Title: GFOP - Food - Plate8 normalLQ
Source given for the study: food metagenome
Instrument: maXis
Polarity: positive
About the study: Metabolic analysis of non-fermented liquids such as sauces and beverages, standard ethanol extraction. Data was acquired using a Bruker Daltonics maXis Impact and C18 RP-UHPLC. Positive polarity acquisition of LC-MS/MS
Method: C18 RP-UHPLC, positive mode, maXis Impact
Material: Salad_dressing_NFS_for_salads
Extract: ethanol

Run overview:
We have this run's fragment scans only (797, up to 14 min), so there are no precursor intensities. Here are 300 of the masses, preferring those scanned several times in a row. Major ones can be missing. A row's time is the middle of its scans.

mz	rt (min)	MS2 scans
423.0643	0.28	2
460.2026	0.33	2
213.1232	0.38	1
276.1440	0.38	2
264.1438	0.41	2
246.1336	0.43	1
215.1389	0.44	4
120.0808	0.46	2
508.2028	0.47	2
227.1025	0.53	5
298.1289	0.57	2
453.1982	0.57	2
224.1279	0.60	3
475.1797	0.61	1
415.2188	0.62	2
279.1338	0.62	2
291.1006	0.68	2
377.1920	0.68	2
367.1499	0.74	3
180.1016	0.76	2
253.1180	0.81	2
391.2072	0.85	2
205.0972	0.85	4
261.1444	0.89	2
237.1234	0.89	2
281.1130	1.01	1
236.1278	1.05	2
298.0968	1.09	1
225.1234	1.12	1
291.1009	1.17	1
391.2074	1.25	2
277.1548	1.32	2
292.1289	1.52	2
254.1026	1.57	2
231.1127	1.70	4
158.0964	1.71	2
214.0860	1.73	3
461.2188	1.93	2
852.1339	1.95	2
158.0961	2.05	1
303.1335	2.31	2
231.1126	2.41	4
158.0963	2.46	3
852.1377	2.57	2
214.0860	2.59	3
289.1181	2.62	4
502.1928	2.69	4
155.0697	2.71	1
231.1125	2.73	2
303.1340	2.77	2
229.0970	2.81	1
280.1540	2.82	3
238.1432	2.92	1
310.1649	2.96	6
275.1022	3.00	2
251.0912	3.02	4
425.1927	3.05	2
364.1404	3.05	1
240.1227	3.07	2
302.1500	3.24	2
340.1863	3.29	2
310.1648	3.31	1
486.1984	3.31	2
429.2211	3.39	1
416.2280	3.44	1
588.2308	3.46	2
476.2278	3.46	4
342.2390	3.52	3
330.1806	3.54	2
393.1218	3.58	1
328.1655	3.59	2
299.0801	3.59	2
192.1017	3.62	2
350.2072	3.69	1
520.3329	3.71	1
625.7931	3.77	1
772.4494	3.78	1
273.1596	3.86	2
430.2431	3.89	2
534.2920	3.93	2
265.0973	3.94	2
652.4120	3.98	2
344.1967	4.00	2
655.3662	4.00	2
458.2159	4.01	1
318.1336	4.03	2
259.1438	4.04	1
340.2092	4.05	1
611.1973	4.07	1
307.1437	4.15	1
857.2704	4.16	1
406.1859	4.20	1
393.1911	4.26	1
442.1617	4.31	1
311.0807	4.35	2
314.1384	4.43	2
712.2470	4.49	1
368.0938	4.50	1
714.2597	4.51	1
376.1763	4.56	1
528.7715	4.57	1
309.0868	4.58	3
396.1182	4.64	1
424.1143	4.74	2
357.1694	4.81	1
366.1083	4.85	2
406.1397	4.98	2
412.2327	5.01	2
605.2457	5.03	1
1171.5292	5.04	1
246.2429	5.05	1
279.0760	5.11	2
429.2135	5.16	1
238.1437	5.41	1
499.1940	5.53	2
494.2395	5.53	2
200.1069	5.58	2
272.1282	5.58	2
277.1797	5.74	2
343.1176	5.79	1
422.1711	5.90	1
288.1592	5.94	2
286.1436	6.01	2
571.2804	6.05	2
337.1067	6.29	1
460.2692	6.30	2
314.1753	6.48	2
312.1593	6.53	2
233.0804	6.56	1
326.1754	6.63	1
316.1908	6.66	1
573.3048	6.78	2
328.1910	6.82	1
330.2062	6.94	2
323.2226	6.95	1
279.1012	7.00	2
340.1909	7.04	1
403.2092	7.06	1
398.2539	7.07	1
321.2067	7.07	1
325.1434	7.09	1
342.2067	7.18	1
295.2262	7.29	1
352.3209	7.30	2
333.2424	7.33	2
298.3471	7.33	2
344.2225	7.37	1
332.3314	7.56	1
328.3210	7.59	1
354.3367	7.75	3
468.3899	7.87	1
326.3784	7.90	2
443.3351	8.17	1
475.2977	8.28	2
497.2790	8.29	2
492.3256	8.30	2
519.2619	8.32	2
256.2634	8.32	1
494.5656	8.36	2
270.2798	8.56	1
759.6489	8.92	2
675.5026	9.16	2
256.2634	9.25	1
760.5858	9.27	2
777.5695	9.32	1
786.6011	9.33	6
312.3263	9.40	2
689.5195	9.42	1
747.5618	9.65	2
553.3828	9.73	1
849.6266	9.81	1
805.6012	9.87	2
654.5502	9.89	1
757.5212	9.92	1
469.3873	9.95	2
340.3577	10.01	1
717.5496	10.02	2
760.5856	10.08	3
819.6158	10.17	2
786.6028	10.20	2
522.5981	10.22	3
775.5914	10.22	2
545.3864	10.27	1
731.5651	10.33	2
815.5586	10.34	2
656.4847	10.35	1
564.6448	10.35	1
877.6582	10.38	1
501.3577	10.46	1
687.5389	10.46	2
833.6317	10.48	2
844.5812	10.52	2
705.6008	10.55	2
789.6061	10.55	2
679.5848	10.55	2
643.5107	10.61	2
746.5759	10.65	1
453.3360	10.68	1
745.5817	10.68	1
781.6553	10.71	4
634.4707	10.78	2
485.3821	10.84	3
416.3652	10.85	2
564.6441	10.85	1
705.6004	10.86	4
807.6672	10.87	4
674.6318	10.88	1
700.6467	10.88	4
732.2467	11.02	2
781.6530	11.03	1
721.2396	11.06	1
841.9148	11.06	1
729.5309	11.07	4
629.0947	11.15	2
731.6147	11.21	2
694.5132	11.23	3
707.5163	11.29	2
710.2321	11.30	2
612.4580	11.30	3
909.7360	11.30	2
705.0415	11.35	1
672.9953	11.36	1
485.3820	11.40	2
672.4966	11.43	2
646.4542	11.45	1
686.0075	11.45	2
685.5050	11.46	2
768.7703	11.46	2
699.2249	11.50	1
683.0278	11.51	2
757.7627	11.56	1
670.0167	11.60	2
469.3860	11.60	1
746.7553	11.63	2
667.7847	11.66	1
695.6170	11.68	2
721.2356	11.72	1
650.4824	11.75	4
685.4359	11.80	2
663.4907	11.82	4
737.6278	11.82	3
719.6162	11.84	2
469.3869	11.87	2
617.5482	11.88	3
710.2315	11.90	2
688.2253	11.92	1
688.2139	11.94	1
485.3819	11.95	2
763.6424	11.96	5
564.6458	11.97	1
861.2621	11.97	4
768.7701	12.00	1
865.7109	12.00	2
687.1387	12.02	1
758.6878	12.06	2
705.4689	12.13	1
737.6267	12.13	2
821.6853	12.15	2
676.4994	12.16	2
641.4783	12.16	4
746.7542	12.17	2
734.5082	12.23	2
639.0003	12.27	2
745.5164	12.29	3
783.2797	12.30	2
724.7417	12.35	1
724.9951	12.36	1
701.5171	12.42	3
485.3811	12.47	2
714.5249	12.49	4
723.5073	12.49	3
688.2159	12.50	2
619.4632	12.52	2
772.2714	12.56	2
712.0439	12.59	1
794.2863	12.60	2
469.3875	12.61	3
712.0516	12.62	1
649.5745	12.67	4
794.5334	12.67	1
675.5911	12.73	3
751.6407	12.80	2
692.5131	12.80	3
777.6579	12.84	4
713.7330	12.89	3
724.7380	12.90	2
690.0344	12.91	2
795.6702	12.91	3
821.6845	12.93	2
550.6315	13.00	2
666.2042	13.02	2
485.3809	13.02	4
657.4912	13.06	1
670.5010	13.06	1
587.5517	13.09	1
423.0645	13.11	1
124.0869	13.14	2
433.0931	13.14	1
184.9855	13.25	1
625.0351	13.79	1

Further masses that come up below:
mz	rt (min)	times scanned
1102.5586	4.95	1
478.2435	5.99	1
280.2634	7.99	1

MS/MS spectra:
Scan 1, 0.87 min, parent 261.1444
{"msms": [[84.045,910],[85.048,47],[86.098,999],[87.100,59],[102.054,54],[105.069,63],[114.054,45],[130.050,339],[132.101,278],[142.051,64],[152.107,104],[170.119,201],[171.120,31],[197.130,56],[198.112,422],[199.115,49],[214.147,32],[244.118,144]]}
gamma-Glutamylleucine, C11H20N2O5, [M+H]+, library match (level 2). SMILES C(CC(N)C(=O)O)C(O)=NC(CC(C)C)C(=O)O No standard was run, so an isomer is possible. Class: Carboxylic acids and derivatives.
Peak assignments: 198.112: C10H16NO3+ (loss of CH5NO2); 152.107: C9H14NO+ (loss of C2H7NO4); 132.101: C6H14NO2+ (loss of C5H7NO3); 130.050: C5H8NO3+ (loss of C6H13NO2); 114.054: C5H8NO2+ (loss of C6H13NO3); 84.045: C4H6NO+ (loss of C7H15NO4)

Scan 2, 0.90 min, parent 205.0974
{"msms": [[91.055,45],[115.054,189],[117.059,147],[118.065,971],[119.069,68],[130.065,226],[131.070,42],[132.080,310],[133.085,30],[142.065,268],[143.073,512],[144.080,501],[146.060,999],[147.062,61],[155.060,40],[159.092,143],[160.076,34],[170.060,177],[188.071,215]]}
Tryptophan, C11H12N2O2, [M+H]+, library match (level 2). SMILES NC(Cc1c[nH]c2ccccc12)C(=O)O. Class: Indoles and derivatives.
Peak assignments: 188.071: C11H10NO2+ (loss of NH3); 170.060: C11H8NO+ (loss of H2O + NH3); 159.092: C10H11N2+ tryptophan immonium; 146.060: C9H8NO+ (loss of C2H5NO); 144.080: C10H10N+ (loss of CH3NO2); 143.073: C10H9N+•; 142.065: C10H8N+ (loss of CH5NO2); 132.080: C9H10N+ (loss of C2H3NO2); 130.065: C9H8N+ indolylmethyl (quinolinium); 118.065: C8H8N+ (loss of C3H5NO2); 115.054: C9H7+ (loss of C2H6N2O2); 91.055: C7H7+ (loss of C4H6N2O2)

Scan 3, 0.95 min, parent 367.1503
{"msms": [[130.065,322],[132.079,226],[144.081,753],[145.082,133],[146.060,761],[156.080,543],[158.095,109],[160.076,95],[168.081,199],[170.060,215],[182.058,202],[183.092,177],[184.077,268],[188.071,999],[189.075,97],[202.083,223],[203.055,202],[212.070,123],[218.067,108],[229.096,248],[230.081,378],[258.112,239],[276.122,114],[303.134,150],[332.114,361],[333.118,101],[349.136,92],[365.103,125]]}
Formula C17H22N2O7, ion [M+H]+. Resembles 1-beta-D-Glucopyranosyl-L-tryptophan (NC(Cc1cn(C2OC(CO)C(O)C(O)C2O)c2ccccc12)C(=O)O) but not peak for peak; possibly an isomer. Compound class: Nucleosides, nucleotides, and analogues > Nucleoside and nucleotide analogues.
Peak assignments: 332.114: C17H18NO6+ (loss of H2O + NH3); 303.134: C16H19N2O4+ (loss of CH2O2 + H2O); 258.112: C15H16NO3+ (loss of C2H7NO4); 230.081: C13H12NO3+ (loss of C4H11NO4); 229.096: C13H13N2O2+ (loss of C4H10O5); 218.067: C8H12NO6+ (loss of C9H11NO); 188.071: C11H10NO2+ (loss of C6H13NO5); 183.092: C12H11N2+ (loss of C5H12O7); 170.060: C11H8NO+ (loss of C6H15NO6); 168.081: C12H10N+ (loss of C5H13NO7); 160.076: C10H10NO+; 156.080: C11H10N+; 146.060: C9H8NO+; 144.081: C10H10N+; 130.065: C9H8N+

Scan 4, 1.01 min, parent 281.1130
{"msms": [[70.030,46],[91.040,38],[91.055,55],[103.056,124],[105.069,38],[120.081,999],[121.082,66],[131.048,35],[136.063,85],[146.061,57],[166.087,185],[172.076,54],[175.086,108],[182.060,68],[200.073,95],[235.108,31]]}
Asp-Phe, NC(CC(=O)O)C(=O)NC(Cc1ccccc1)C(=O)O or a close isomer (C13H16N2O5, [M+H]+). Class: Carboxylic acids and derivatives.
Peak assignments: 182.060: C12H8NO+; 175.086: C10H11N2O+ (loss of C3H6O4); 172.076: C11H10NO+ (loss of C2H7NO4); 166.087: C9H12NO2+ (loss of C4H5NO3); 146.061: C9H8NO+ (loss of C4H9NO4); 120.081: C8H10N+ (loss of C5H7NO5); 91.055: C7H7+ (loss of C6H10N2O5)

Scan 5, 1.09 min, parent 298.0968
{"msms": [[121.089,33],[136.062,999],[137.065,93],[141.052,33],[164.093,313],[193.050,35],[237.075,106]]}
Likely 5'-methylthioadenosine, CSCC1OC(n2cnc3c(N)ncnc32)C(O)C1O (C11H15N5O3S, [M+H]+). Class: 5'-deoxyribonucleosides.
Chance of each structure for C11H15N5O3S [M+H]+: 5'-methylthioadenosine, CSCC1OC(n2cnc3c(N)ncnc32)C(O)C1O (0.89); other (0.11)
Peak assignments: 164.093: C7H10N5+ (loss of C4H6O3S); 136.062: C5H6N5+ protonated adenine

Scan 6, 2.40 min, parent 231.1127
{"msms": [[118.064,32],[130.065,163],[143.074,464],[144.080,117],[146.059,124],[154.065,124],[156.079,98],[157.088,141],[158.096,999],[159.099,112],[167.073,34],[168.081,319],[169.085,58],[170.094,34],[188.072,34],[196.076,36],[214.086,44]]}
C13H14N2O2, seen as [M+H]+. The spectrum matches Tetrahydroharman-3-carboxylic acid, c12c([nH]c3ccccc13)C(C)NC(C(=O)O)C2 (MSI level 2). Compound class: Alkaloids and derivatives / Harmala alkaloids.
Peak assignments: 214.086: C13H12NO2+ (loss of NH3); 196.076: C13H10NO+ (loss of H2O + NH3); 168.081: C12H10N+ (loss of CH5NO2); 158.096: C11H12N+ (loss of C2H3NO2); 157.088: C11H11N+•; 154.065: C11H8N+ (loss of C2H7NO2); 146.059: C9H8NO+ (loss of C4H7NO); 143.074: C10H9N+•; 130.065: C9H8N+ indolylmethyl (quinolinium)

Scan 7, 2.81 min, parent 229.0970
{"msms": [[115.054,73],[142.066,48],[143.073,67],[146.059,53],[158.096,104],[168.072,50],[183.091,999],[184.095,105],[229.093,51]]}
Likely CC1=NC(C(=O)O)Cc2c1[nH]c1ccccc21 (C13H12N2O2, [M+H]+).
Chance of each structure for C13H12N2O2 [M+H]+: CC1=NC(C(=O)O)Cc2c1[nH]c1ccccc21 (0.71); other (0.29)
Peak assignments: 183.091: C12H11N2+ (loss of CH2O2); 158.096: C11H12N+ (loss of C2HNO2); 146.059: C9H8NO+ (loss of C4H5NO); 142.066: C10H8N+ (loss of C3H5NO2); 115.054: C9H7+ (loss of C4H6N2O2)

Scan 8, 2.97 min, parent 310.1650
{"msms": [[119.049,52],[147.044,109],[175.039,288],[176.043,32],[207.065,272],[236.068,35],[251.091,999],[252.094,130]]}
[M]+, C16H24NO5, COc1cc(C=CC(=O)OCC[N+](C)(C)C)cc(OC)c1O, Sinapine [level 2]. Class: Phenylpropanoids and polyketides / Cinnamic acids and derivatives.
Peak assignments: 251.091: C13H15O5+ (loss of C3H9N); 207.065: C11H11O4+ (loss of C5H13NO); 147.044: C9H7O2+ coumaroyl acylium; 119.049: C8H7O+ (loss of C8H17NO4)

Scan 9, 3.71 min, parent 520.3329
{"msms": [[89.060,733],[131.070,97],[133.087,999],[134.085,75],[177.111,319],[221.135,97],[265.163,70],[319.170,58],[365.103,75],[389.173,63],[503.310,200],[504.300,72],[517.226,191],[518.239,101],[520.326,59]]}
[M+NH4]+ of C22H46O12; best candidate, uncertain: undecaethylene glycol, OCCOCCOCCOCCOCCOCCOCCOCCOCCOCCOCCO. This ion alone may not settle the call.
Peak assignments: 504.300: C21H46NO12+ (loss of CH4); 133.087: C6H13O3+; 131.070: C6H11O3+; 89.060: C4H9O2+

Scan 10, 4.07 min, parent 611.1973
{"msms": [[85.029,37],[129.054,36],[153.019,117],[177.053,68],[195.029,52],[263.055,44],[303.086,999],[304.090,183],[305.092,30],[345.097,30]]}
Tentatively Hesperidin, COc1ccc(C2CC(=O)c3c(O)cc(OC4OC(COC5OC(C)C(O)C(O)C5O)C(O)C(O)C4O)cc3O2)cc1O or a related isomer (C28H34O15, [M+H]+). Class: Flavonoids.
Peak assignments: 303.086: C16H15O6+; 263.055: C13H11O6+; 195.029: C9H7O5+; 153.019: C7H5O4+

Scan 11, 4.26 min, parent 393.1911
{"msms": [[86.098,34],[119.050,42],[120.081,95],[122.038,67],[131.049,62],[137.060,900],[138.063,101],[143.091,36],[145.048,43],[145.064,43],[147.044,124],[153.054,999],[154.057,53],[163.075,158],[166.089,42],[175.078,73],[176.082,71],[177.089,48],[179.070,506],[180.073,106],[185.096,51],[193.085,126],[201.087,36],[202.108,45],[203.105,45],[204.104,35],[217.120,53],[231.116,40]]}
[M+H]+ of C21H28O7; best candidate, uncertain: COc1cc(CCC(O)CC(O)CCc2cc(O)c(O)c(OC)c2)ccc1O. Class: Diarylheptanoids.
Chance of each structure for C21H28O7 [M+H]+: COc1cc(CCC(O)CC(O)CCc2cc(O)c(O)c(OC)c2)ccc1O (0.55); COc1ccc(CCC(O)CC(O)CCc2cc(O)c(O)c(OC)c2)cc1O (0.06); other (0.39)
Peak assignments: 231.116: C18H15+; 193.085: C11H13O3+; 185.096: C13H13O+; 179.070: C10H11O3+; 163.075: C10H11O2+; 153.054: C8H9O3+; 147.044: C9H7O2+; 145.064: C10H9O+; 137.060: C8H9O2+; 131.049: C9H7O+; 119.050: C8H7O+

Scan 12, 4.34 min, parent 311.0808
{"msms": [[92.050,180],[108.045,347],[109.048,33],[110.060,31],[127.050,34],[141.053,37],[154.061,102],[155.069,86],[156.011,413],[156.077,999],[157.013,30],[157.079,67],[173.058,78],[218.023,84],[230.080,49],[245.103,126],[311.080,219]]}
Likely Sulfadimethoxine, COc1cc(NS(=O)(=O)c2ccc(N)cc2)nc(OC)n1 (C12H14N4O4S, [M+H]+). Class: Benzene and substituted derivatives.
Chance of each structure for C12H14N4O4S [M+H]+: Sulfadimethoxine, COc1cc(NS(=O)(=O)c2ccc(N)cc2)nc(OC)n1 (0.79); sulphamoprine, COc1cc(OC)nc(NS(=O)(=O)c2ccc(N)cc2)n1 (0.09); Sulfadoxine, COc1ncnc(NS(=O)(=O)c2ccc(N)cc2)c1OC (0.05); other (0.07)
Peak assignments: 311.080: C12H15N4O4S+ precursor; 245.103: C12H13N4O2+ (loss of H2O2S); 218.023: C6H8N3O4S+ (loss of C6H7N); 156.077: C6H10N3O2+ (loss of C6H5NO2S); 156.011: C6H6NO2S+ (loss of C6H9N3O2); 154.061: C6H8N3O2+ (loss of C6H7NO2S); 108.045: C6H6NO+; 92.050: C6H6N+

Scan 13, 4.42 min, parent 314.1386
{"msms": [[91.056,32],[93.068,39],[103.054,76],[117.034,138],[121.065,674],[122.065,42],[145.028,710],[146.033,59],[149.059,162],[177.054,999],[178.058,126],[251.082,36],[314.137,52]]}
feruloyltyramine, C18H19NO4, [M+H]+, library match (level 2). SMILES COc1cc(C=CC(O)=NCCc2ccc(O)cc2)ccc1O. Compound class: Benzenoids > Phenols.
Peak assignments: 314.137: C18H20NO4+ precursor; 177.054: C10H9O3+ (loss of C8H11NO); 149.059: C9H9O2+ (loss of C9H11NO2); 145.028: C9H5O2+ (loss of C9H15NO2); 121.065: C8H9O+ (loss of C10H11NO3); 117.034: C8H5O+ (loss of C10H15NO3); 103.054: C8H7+

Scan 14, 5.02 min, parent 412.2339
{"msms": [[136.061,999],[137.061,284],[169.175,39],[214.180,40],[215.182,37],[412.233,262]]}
[M+H]+ of C22H29N5O3; best candidate, uncertain: CCCCCC(CC(=O)CCc1ccc(O)c(OC)c1)n1cnc2c(N)ncnc21. Class: Imidazopyrimidines.
Chance of each structure for C22H29N5O3 [M+H]+: CCCCCC(CC(=O)CCc1ccc(O)c(OC)c1)n1cnc2c(N)ncnc21 (0.65); other (0.35)
Peak assignments: 412.233: C22H30N5O3+ precursor; 214.180: C12H24NO2+ (loss of C10H6N4O); 137.061: C8H9O2+; 136.061: C5H6N5+

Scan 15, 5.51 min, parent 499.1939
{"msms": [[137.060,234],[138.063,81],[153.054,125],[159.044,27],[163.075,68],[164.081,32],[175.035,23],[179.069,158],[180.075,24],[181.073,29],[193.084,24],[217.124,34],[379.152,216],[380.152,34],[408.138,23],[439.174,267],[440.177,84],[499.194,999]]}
[M+Na]+ of C25H32O9; best candidate, uncertain: COc1cc(CCC(CC(CCc2cc(O)c(O)c(OC)c2)OC(C)=O)OC(C)=O)ccc1O. Class: Diarylheptanoids.
Chance of each structure for C25H32O9 [M+Na]+: COc1cc(CCC(CC(CCc2cc(O)c(O)c(OC)c2)OC(C)=O)OC(C)=O)ccc1O (0.56); other (0.44)
Peak assignments: 499.194: C25H32NaO9+ precursor; 439.174: C23H28NaO7+ (loss of C2H4O2); 379.152: C21H24NaO5+ (loss of C4H8O4); 193.084: C9H14NaO3+; 179.069: C10H11O3+; 163.075: C10H11O2+; 159.044: C10H7O2+; 153.054: C8H9O3+; 137.060: C8H9O2+

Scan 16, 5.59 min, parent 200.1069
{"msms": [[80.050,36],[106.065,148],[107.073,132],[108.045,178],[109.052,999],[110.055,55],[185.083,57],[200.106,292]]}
Tentatively 3-(4-methylanilino)phenol, Cc1ccc(Nc2cccc(O)c2)cc1 or a related isomer (C13H13NO, [M+H]+). Class: Benzene and substituted derivatives.
Peak assignments: 200.106: C13H14NO+ precursor; 109.052: C6H7NO+•; 108.045: C6H6NO+ (loss of C7H8); 107.073: C7H9N+•; 106.065: C7H8N+ (loss of C6H6O)

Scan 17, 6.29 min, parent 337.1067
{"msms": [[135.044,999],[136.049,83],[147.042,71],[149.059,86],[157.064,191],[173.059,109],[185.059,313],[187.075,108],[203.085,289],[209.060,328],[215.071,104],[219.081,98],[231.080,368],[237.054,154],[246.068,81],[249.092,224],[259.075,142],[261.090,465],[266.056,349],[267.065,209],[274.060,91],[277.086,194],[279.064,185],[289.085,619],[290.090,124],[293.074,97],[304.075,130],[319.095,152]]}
Level 2: Sesamin | C20H18O6 | [M+H-H2O]+ | c1cc2c(cc1C1OCC3C(c4ccc5c(c4)OCO5)OCC13)OCO2. Class: Lignans, neolignans and related compounds > Furanoid lignans.
Peak assignments: 319.095: C20H15O4+ (loss of H2O); 289.085: C19H13O3+ (loss of CH4O2); 277.086: C18H13O3+ (loss of C2H4O2); 267.065: C16H11O4+ (loss of C4H6O); 266.056: C16H10O4+•; 261.090: C18H13O2+ (loss of C2H4O3); 259.075: C18H11O2+ (loss of C2H6O3); 237.054: C15H9O3+ (loss of C5H8O2); 231.080: C17H11O+ (loss of C3H6O4); 219.081: C16H11O+ (loss of C4H6O4); 215.071: C13H11O3+ (loss of C7H6O2); 209.060: C14H9O2+ (loss of C6H8O3); 203.085: C16H11+ (loss of C4H6O5); 187.075: C12H11O2+ (loss of C8H6O3); 185.059: C12H9O2+ (loss of C8H8O3); 173.059: C11H9O2+ (loss of C9H8O3); 157.064: C11H9O+ (loss of C9H8O4); 149.059: C9H9O2+ (loss of C11H8O3); 135.044: C8H7O2+

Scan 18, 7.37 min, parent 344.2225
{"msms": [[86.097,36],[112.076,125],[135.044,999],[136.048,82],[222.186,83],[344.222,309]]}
Neutral formula C21H29NO3 ([M+H]+); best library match Piperolein B, SMILES O=C(CCCCCCC=Cc1ccc2c(c1)OCO2)N1CCCCC1. Compound class: Organoheterocyclic compounds / Benzodioxoles.
Peak assignments: 344.222: C21H30NO3+ precursor; 222.186: C14H24NO+ (loss of C7H6O2); 135.044: C8H7O2+; 112.076: C6H10NO+; 86.097: C5H12N+

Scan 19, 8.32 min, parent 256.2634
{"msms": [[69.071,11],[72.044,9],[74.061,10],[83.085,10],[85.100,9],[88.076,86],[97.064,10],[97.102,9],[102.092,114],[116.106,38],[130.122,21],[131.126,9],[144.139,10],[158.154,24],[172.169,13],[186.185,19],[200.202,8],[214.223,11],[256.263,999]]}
[M+H]+ of C16H33NO; probably amylamine-C11:0, CCCCCCCCCCC(=O)NCCCCC or a near isomer. Class: Fatty Acyls.
Peak assignments: 256.263: C16H34NO+ precursor; 186.185: C11H24NO+ (loss of C5H10); 172.169: C10H22NO+ (loss of C6H12); 158.154: C9H20NO+ (loss of C7H14); 144.139: C8H18NO+ (loss of C8H16); 130.122: C7H16NO+ (loss of C9H18); 116.106: C6H14NO+ (loss of C10H20); 102.092: C5H12NO+ (loss of C11H22); 97.064: C6H9O+; 88.076: C4H10NO+ (loss of C12H24); 83.085: C6H11+ (loss of C10H23NO); 74.061: C3H8NO+ (loss of C13H26); 72.044: C3H6NO+ (loss of C13H28); 69.071: C5H9+ (loss of C11H25NO)

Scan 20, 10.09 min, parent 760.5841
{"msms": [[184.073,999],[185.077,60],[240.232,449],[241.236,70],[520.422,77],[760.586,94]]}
Lipid: PC 34:1 (C42H82NO8P, [M+H]+).
Peak assignments: 760.586: C42H83NO8P+ precursor; 240.232: C15H30NO+; 184.073: C5H15NO4P+

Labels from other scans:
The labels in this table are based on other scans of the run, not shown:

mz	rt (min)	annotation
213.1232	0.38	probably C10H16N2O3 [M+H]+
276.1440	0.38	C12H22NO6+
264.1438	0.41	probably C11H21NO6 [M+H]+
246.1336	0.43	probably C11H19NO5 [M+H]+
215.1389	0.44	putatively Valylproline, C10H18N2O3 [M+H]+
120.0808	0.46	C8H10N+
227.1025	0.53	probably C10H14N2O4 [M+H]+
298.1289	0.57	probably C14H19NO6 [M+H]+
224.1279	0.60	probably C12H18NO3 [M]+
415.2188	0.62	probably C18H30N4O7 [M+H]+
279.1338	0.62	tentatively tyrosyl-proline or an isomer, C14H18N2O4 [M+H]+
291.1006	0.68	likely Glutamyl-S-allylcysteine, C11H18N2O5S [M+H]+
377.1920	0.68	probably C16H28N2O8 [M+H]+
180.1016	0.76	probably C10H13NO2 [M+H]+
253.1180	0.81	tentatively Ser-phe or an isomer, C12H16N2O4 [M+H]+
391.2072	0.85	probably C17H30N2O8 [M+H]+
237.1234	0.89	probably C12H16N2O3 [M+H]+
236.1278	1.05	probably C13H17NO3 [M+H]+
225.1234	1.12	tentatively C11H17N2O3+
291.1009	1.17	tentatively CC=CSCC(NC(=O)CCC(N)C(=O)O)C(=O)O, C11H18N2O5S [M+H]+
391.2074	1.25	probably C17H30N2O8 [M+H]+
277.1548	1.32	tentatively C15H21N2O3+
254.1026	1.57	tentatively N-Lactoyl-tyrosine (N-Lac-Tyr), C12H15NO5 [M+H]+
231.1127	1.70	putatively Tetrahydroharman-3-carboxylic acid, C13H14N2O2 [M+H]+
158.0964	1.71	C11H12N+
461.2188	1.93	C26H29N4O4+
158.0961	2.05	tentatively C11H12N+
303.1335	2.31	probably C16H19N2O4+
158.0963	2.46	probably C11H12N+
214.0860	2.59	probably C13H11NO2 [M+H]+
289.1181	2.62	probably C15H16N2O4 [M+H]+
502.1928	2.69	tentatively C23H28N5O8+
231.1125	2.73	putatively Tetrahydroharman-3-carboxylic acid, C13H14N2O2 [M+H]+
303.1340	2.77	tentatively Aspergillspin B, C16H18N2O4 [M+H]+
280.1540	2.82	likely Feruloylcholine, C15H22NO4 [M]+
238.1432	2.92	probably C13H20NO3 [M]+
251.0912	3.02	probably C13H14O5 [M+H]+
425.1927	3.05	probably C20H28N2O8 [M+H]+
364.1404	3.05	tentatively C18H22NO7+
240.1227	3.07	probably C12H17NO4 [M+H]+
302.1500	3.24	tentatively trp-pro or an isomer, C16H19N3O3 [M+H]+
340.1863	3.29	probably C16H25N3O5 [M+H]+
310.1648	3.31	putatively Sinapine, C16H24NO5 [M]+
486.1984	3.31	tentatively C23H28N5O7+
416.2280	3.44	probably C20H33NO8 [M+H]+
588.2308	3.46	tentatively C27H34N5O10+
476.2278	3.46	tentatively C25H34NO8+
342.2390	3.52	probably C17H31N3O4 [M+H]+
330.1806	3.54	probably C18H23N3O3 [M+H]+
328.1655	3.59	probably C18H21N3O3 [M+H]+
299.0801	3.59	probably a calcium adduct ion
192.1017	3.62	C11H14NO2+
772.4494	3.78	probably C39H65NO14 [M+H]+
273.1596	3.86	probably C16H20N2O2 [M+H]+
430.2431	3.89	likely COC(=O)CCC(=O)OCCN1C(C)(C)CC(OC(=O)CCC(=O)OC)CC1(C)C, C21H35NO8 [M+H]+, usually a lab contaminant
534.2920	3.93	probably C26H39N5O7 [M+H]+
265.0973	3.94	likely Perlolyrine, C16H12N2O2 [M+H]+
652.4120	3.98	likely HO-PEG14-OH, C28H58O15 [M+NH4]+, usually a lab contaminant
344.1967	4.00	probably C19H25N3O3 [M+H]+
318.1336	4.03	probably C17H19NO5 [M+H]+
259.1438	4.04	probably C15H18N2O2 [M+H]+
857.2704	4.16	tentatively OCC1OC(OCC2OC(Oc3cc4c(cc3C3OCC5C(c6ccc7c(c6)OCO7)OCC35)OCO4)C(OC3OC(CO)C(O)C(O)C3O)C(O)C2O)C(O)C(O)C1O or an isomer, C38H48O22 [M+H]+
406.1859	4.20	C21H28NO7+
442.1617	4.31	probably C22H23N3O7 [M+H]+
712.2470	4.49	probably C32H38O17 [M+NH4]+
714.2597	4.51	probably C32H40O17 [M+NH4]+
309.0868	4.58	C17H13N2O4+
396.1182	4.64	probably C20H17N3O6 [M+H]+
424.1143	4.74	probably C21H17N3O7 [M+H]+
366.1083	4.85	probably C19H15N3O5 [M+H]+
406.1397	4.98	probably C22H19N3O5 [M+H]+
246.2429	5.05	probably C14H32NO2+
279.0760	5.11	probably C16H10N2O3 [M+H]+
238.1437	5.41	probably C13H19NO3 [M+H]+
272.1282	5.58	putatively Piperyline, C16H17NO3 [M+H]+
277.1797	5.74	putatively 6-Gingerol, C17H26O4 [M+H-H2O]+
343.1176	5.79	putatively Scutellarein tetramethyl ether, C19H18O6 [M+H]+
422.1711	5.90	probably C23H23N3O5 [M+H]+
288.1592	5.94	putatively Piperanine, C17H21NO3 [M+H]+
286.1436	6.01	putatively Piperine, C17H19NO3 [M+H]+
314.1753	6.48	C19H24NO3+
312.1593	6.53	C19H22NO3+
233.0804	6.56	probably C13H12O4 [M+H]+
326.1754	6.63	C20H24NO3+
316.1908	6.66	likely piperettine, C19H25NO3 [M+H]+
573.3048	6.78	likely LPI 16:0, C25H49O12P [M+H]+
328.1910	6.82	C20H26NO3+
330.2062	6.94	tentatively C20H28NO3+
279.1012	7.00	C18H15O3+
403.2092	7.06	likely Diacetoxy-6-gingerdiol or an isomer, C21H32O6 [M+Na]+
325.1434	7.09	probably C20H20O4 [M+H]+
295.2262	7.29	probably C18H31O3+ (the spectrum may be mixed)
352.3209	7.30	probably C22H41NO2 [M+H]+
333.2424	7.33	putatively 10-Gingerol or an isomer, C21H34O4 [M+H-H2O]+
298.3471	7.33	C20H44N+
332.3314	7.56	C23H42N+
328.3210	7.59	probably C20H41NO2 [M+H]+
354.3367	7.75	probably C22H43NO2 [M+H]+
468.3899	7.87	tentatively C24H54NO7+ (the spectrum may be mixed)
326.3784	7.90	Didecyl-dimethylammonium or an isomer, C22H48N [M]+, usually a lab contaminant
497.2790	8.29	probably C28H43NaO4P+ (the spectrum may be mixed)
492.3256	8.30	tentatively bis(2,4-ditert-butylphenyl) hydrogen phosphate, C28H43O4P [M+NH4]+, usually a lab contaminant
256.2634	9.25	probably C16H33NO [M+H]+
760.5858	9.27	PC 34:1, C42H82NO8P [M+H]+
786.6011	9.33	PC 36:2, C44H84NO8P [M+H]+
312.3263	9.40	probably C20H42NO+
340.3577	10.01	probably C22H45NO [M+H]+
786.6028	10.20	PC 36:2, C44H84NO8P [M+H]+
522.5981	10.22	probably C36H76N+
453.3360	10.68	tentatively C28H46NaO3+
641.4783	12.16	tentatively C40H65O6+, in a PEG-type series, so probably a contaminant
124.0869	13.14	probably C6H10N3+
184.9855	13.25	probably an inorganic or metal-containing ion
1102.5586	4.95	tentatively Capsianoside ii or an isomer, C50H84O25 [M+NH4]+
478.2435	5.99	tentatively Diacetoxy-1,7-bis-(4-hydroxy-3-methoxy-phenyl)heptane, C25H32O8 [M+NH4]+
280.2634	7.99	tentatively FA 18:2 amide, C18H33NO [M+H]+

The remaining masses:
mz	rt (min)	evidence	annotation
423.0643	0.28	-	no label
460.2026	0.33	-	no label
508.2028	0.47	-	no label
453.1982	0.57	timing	probably [2M+H]+ of the molecule that gives 227.1025 (C10H14N2O4)
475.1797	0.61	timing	probably [2M+Na]+ of the molecule that gives 227.1025 (C10H14N2O4)
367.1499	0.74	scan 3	tentatively 1-beta-D-Glucopyranosyl-L-tryptophan or an isomer, C17H22N2O7 [M+H]+
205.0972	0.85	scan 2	putatively Tryptophan, C11H12N2O2 [M+H]+
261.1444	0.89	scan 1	putatively gamma-Glutamylleucine or an isomer, C11H20N2O5 [M+H]+
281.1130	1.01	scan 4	Asp-Phe or an isomer, C13H16N2O5 [M+H]+
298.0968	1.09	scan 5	likely 5'-methylthioadenosine, C11H15N5O3S [M+H]+
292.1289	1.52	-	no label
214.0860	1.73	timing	probably [M+H-NH3]+ of the molecule that gives 231.1127 (putatively Tetrahydroharman-3-carboxylic acid)
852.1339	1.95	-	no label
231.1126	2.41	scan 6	putatively Tetrahydroharman-3-carboxylic acid, C13H14N2O2 [M+H]+
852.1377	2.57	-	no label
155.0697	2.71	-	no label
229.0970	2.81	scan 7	likely CC1=NC(C(=O)O)Cc2c1[nH]c1ccccc21, C13H12N2O2 [M+H]+
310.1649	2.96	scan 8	putatively Sinapine, C16H24NO5 [M]+
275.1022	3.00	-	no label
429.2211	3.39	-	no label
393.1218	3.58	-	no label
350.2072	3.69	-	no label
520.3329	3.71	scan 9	tentatively undecaethylene glycol, C22H46O12 [M+NH4]+, usually a lab contaminant
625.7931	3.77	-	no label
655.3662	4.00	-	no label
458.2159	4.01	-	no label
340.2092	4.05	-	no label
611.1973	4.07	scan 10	tentatively Hesperidin or an isomer, C28H34O15 [M+H]+
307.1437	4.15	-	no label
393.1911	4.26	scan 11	tentatively COc1cc(CCC(O)CC(O)CCc2cc(O)c(O)c(OC)c2)ccc1O, C21H28O7 [M+H]+
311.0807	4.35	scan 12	likely Sulfadimethoxine, C12H14N4O4S [M+H]+, often an added standard
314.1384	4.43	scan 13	putatively feruloyltyramine, C18H19NO4 [M+H]+
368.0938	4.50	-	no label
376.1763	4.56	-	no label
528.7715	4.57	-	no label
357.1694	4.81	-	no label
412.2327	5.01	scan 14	tentatively CCCCCC(CC(=O)CCc1ccc(O)c(OC)c1)n1cnc2c(N)ncnc21, C22H29N5O3 [M+H]+
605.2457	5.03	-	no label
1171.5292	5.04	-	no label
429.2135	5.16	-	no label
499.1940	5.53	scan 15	tentatively COc1cc(CCC(CC(CCc2cc(O)c(O)c(OC)c2)OC(C)=O)OC(C)=O)ccc1O, C25H32O9 [M+Na]+
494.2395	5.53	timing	probably [M+NH4]+ of the molecule that gives 499.1940 (C25H32O9)
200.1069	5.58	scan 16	tentatively 3-(4-methylanilino)phenol or an isomer, C13H13NO [M+H]+
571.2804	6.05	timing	probably [2M+H]+ of the molecule that gives 286.1436 (putatively Piperine)
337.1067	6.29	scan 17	putatively Sesamin, C20H18O6 [M+H-H2O]+
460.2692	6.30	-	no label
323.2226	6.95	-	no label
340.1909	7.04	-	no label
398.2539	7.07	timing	probably [M+NH4]+ of the molecule that gives 403.2092 (likely Diacetoxy-6-gingerdiol or an isomer)
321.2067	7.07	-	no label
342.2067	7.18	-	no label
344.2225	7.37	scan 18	putatively Piperolein B, C21H29NO3 [M+H]+
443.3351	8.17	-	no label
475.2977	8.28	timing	probably [M+H]+ of the molecule that gives 492.3256 (C28H43O4P), usually a lab contaminant
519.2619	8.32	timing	probably [M+2Na-H]+ of the molecule that gives 492.3256 (C28H43O4P), usually a lab contaminant
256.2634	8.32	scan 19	likely amylamine-C11:0 or an isomer, C16H33NO [M+H]+
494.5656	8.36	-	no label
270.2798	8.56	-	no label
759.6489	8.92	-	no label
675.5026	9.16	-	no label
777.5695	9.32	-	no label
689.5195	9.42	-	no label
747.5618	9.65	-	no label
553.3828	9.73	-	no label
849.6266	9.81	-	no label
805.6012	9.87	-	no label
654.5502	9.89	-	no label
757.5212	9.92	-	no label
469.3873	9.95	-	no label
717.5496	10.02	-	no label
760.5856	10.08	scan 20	PC 34:1, C42H82NO8P [M+H]+
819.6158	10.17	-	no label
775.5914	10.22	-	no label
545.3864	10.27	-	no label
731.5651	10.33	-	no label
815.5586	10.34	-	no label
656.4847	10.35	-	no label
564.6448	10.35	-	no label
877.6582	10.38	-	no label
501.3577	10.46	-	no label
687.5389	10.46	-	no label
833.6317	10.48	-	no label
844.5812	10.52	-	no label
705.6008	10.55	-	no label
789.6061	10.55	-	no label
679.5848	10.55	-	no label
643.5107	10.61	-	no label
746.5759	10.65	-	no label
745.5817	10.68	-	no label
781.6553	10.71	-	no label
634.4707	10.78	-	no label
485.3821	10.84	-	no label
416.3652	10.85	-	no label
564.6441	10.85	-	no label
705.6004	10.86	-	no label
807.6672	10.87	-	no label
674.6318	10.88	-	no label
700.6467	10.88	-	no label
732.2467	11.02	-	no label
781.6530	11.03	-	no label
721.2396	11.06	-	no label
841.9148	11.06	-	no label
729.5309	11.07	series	probably an ethoxylated polymer, one of a series 44.026 Da apart in neutral mass
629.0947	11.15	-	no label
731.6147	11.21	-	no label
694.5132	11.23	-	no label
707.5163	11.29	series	probably an ethoxylated polymer, one of a series 44.026 Da apart in neutral mass
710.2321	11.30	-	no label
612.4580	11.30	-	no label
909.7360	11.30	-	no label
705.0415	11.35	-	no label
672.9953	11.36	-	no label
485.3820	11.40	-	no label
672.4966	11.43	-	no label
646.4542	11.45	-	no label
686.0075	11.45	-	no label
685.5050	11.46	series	probably an ethoxylated polymer, one of a series 44.026 Da apart in neutral mass
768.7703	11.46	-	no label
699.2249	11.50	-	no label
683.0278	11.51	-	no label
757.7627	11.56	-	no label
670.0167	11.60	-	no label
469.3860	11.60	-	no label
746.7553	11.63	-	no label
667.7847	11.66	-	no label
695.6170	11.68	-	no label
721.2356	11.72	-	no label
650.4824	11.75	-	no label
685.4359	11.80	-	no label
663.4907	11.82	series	probably an ethoxylated polymer, one of a series 44.026 Da apart in neutral mass
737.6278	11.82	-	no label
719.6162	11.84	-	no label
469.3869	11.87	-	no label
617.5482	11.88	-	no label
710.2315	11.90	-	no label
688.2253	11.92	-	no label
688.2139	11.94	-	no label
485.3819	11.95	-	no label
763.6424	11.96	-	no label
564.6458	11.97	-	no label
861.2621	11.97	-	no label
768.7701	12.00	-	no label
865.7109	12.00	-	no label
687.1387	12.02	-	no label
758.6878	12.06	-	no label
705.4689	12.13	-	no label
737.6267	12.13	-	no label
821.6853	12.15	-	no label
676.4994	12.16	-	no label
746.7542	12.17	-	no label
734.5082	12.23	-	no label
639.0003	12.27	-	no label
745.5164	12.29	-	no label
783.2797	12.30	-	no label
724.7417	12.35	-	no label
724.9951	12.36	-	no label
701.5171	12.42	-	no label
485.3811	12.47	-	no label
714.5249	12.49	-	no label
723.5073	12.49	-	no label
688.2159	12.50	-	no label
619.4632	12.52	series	probably an ethoxylated polymer, one of a series 44.026 Da apart in neutral mass
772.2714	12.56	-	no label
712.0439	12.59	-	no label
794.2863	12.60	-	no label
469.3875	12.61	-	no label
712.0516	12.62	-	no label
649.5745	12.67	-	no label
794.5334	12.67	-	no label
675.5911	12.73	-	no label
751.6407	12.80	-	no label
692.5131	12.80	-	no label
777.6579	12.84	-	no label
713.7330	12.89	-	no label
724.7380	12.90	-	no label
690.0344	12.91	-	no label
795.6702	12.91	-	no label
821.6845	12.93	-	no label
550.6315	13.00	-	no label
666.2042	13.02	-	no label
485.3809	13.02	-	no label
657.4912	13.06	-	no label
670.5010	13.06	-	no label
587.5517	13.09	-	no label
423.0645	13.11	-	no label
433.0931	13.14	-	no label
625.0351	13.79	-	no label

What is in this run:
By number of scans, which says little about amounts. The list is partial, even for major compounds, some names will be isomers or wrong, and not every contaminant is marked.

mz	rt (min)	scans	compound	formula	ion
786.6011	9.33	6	PC 36:2	C44H84NO8P	[M+H]+
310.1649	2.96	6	putatively Sinapine	C16H24NO5	[M]+
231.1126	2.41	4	putatively Tetrahydroharman-3-carboxylic acid	C13H14N2O2	[M+H]+
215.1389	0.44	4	putatively Valylproline	C10H18N2O3	[M+H]+
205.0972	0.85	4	putatively Tryptophan	C11H12N2O2	[M+H]+
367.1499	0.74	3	tentatively 1-beta-D-Glucopyranosyl-L-tryptophan or an isomer	C17H22N2O7	[M+H]+
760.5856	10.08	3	PC 34:1	C42H82NO8P	[M+H]+
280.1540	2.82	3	likely Feruloylcholine	C15H22NO4	[M]+
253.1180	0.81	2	tentatively Ser-phe or an isomer	C12H16N2O4	[M+H]+
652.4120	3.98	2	likely HO-PEG14-OH, usually a lab contaminant	C28H58O15	[M+NH4]+
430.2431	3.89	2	likely COC(=O)CCC(=O)OCCN1C(C)(C)CC(OC(=O)CCC(=O)OC)CC1(C)C, usually a lab contaminant	C21H35NO8	[M+H]+
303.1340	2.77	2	tentatively Aspergillspin B	C16H18N2O4	[M+H]+
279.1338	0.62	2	tentatively tyrosyl-proline or an isomer	C14H18N2O4	[M+H]+
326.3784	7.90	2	Didecyl-dimethylammonium or an isomer, usually a lab contaminant	C22H48N	[M]+
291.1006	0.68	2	likely Glutamyl-S-allylcysteine	C11H18N2O5S	[M+H]+
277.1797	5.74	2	putatively 6-Gingerol	C17H26O4	[M+H-H2O]+
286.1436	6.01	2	putatively Piperine	C17H19NO3	[M+H]+
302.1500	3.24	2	tentatively trp-pro or an isomer	C16H19N3O3	[M+H]+
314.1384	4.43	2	putatively feruloyltyramine	C18H19NO4	[M+H]+
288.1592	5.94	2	putatively Piperanine	C17H21NO3	[M+H]+
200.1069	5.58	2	tentatively 3-(4-methylanilino)phenol or an isomer	C13H13NO	[M+H]+
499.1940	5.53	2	tentatively COc1cc(CCC(CC(CCc2cc(O)c(O)c(OC)c2)OC(C)=O)OC(C)=O)ccc1O	C25H32O9	[M+Na]+
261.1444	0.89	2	putatively gamma-Glutamylleucine or an isomer	C11H20N2O5	[M+H]+
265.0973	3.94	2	likely Perlolyrine	C16H12N2O2	[M+H]+
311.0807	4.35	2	likely Sulfadimethoxine, often an added standard	C12H14N4O4S	[M+H]+
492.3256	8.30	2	tentatively bis(2,4-ditert-butylphenyl) hydrogen phosphate, usually a lab contaminant	C28H43O4P	[M+NH4]+
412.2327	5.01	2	tentatively CCCCCC(CC(=O)CCc1ccc(O)c(OC)c1)n1cnc2c(N)ncnc21	C22H29N5O3	[M+H]+
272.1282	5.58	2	putatively Piperyline	C16H17NO3	[M+H]+
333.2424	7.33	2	putatively 10-Gingerol or an isomer	C21H34O4	[M+H-H2O]+
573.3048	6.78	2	likely LPI 16:0	C25H49O12P	[M+H]+
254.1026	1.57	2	tentatively N-Lactoyl-tyrosine (N-Lac-Tyr)	C12H15NO5	[M+H]+
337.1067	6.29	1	putatively Sesamin	C20H18O6	[M+H-H2O]+
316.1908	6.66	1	likely piperettine	C19H25NO3	[M+H]+
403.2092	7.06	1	likely Diacetoxy-6-gingerdiol or an isomer	C21H32O6	[M+Na]+
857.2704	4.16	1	tentatively OCC1OC(OCC2OC(Oc3cc4c(cc3C3OCC5C(c6ccc7c(c6)OCO7)OCC35)OCO4)C(OC3OC(CO)C(O)C(O)C3O)C(O)C2O)C(O)C(O)C1O or an isomer	C38H48O22	[M+H]+
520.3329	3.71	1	tentatively undecaethylene glycol, usually a lab contaminant	C22H46O12	[M+NH4]+
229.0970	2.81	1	likely CC1=NC(C(=O)O)Cc2c1[nH]c1ccccc21	C13H12N2O2	[M+H]+
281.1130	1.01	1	Asp-Phe or an isomer	C13H16N2O5	[M+H]+
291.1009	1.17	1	tentatively CC=CSCC(NC(=O)CCC(N)C(=O)O)C(=O)O	C11H18N2O5S	[M+H]+
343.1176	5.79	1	putatively Scutellarein tetramethyl ether	C19H18O6	[M+H]+
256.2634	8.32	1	likely amylamine-C11:0 or an isomer	C16H33NO	[M+H]+
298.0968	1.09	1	likely 5'-methylthioadenosine	C11H15N5O3S	[M+H]+
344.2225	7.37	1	putatively Piperolein B	C21H29NO3	[M+H]+
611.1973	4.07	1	tentatively Hesperidin or an isomer	C28H34O15	[M+H]+
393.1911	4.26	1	tentatively COc1cc(CCC(O)CC(O)CCc2cc(O)c(O)c(OC)c2)ccc1O	C21H28O7	[M+H]+
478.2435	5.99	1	tentatively Diacetoxy-1,7-bis-(4-hydroxy-3-methoxy-phenyl)heptane	C25H32O8	[M+NH4]+
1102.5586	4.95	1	tentatively Capsianoside ii or an isomer	C50H84O25	[M+NH4]+
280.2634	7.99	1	tentatively FA 18:2 amide	C18H33NO	[M+H]+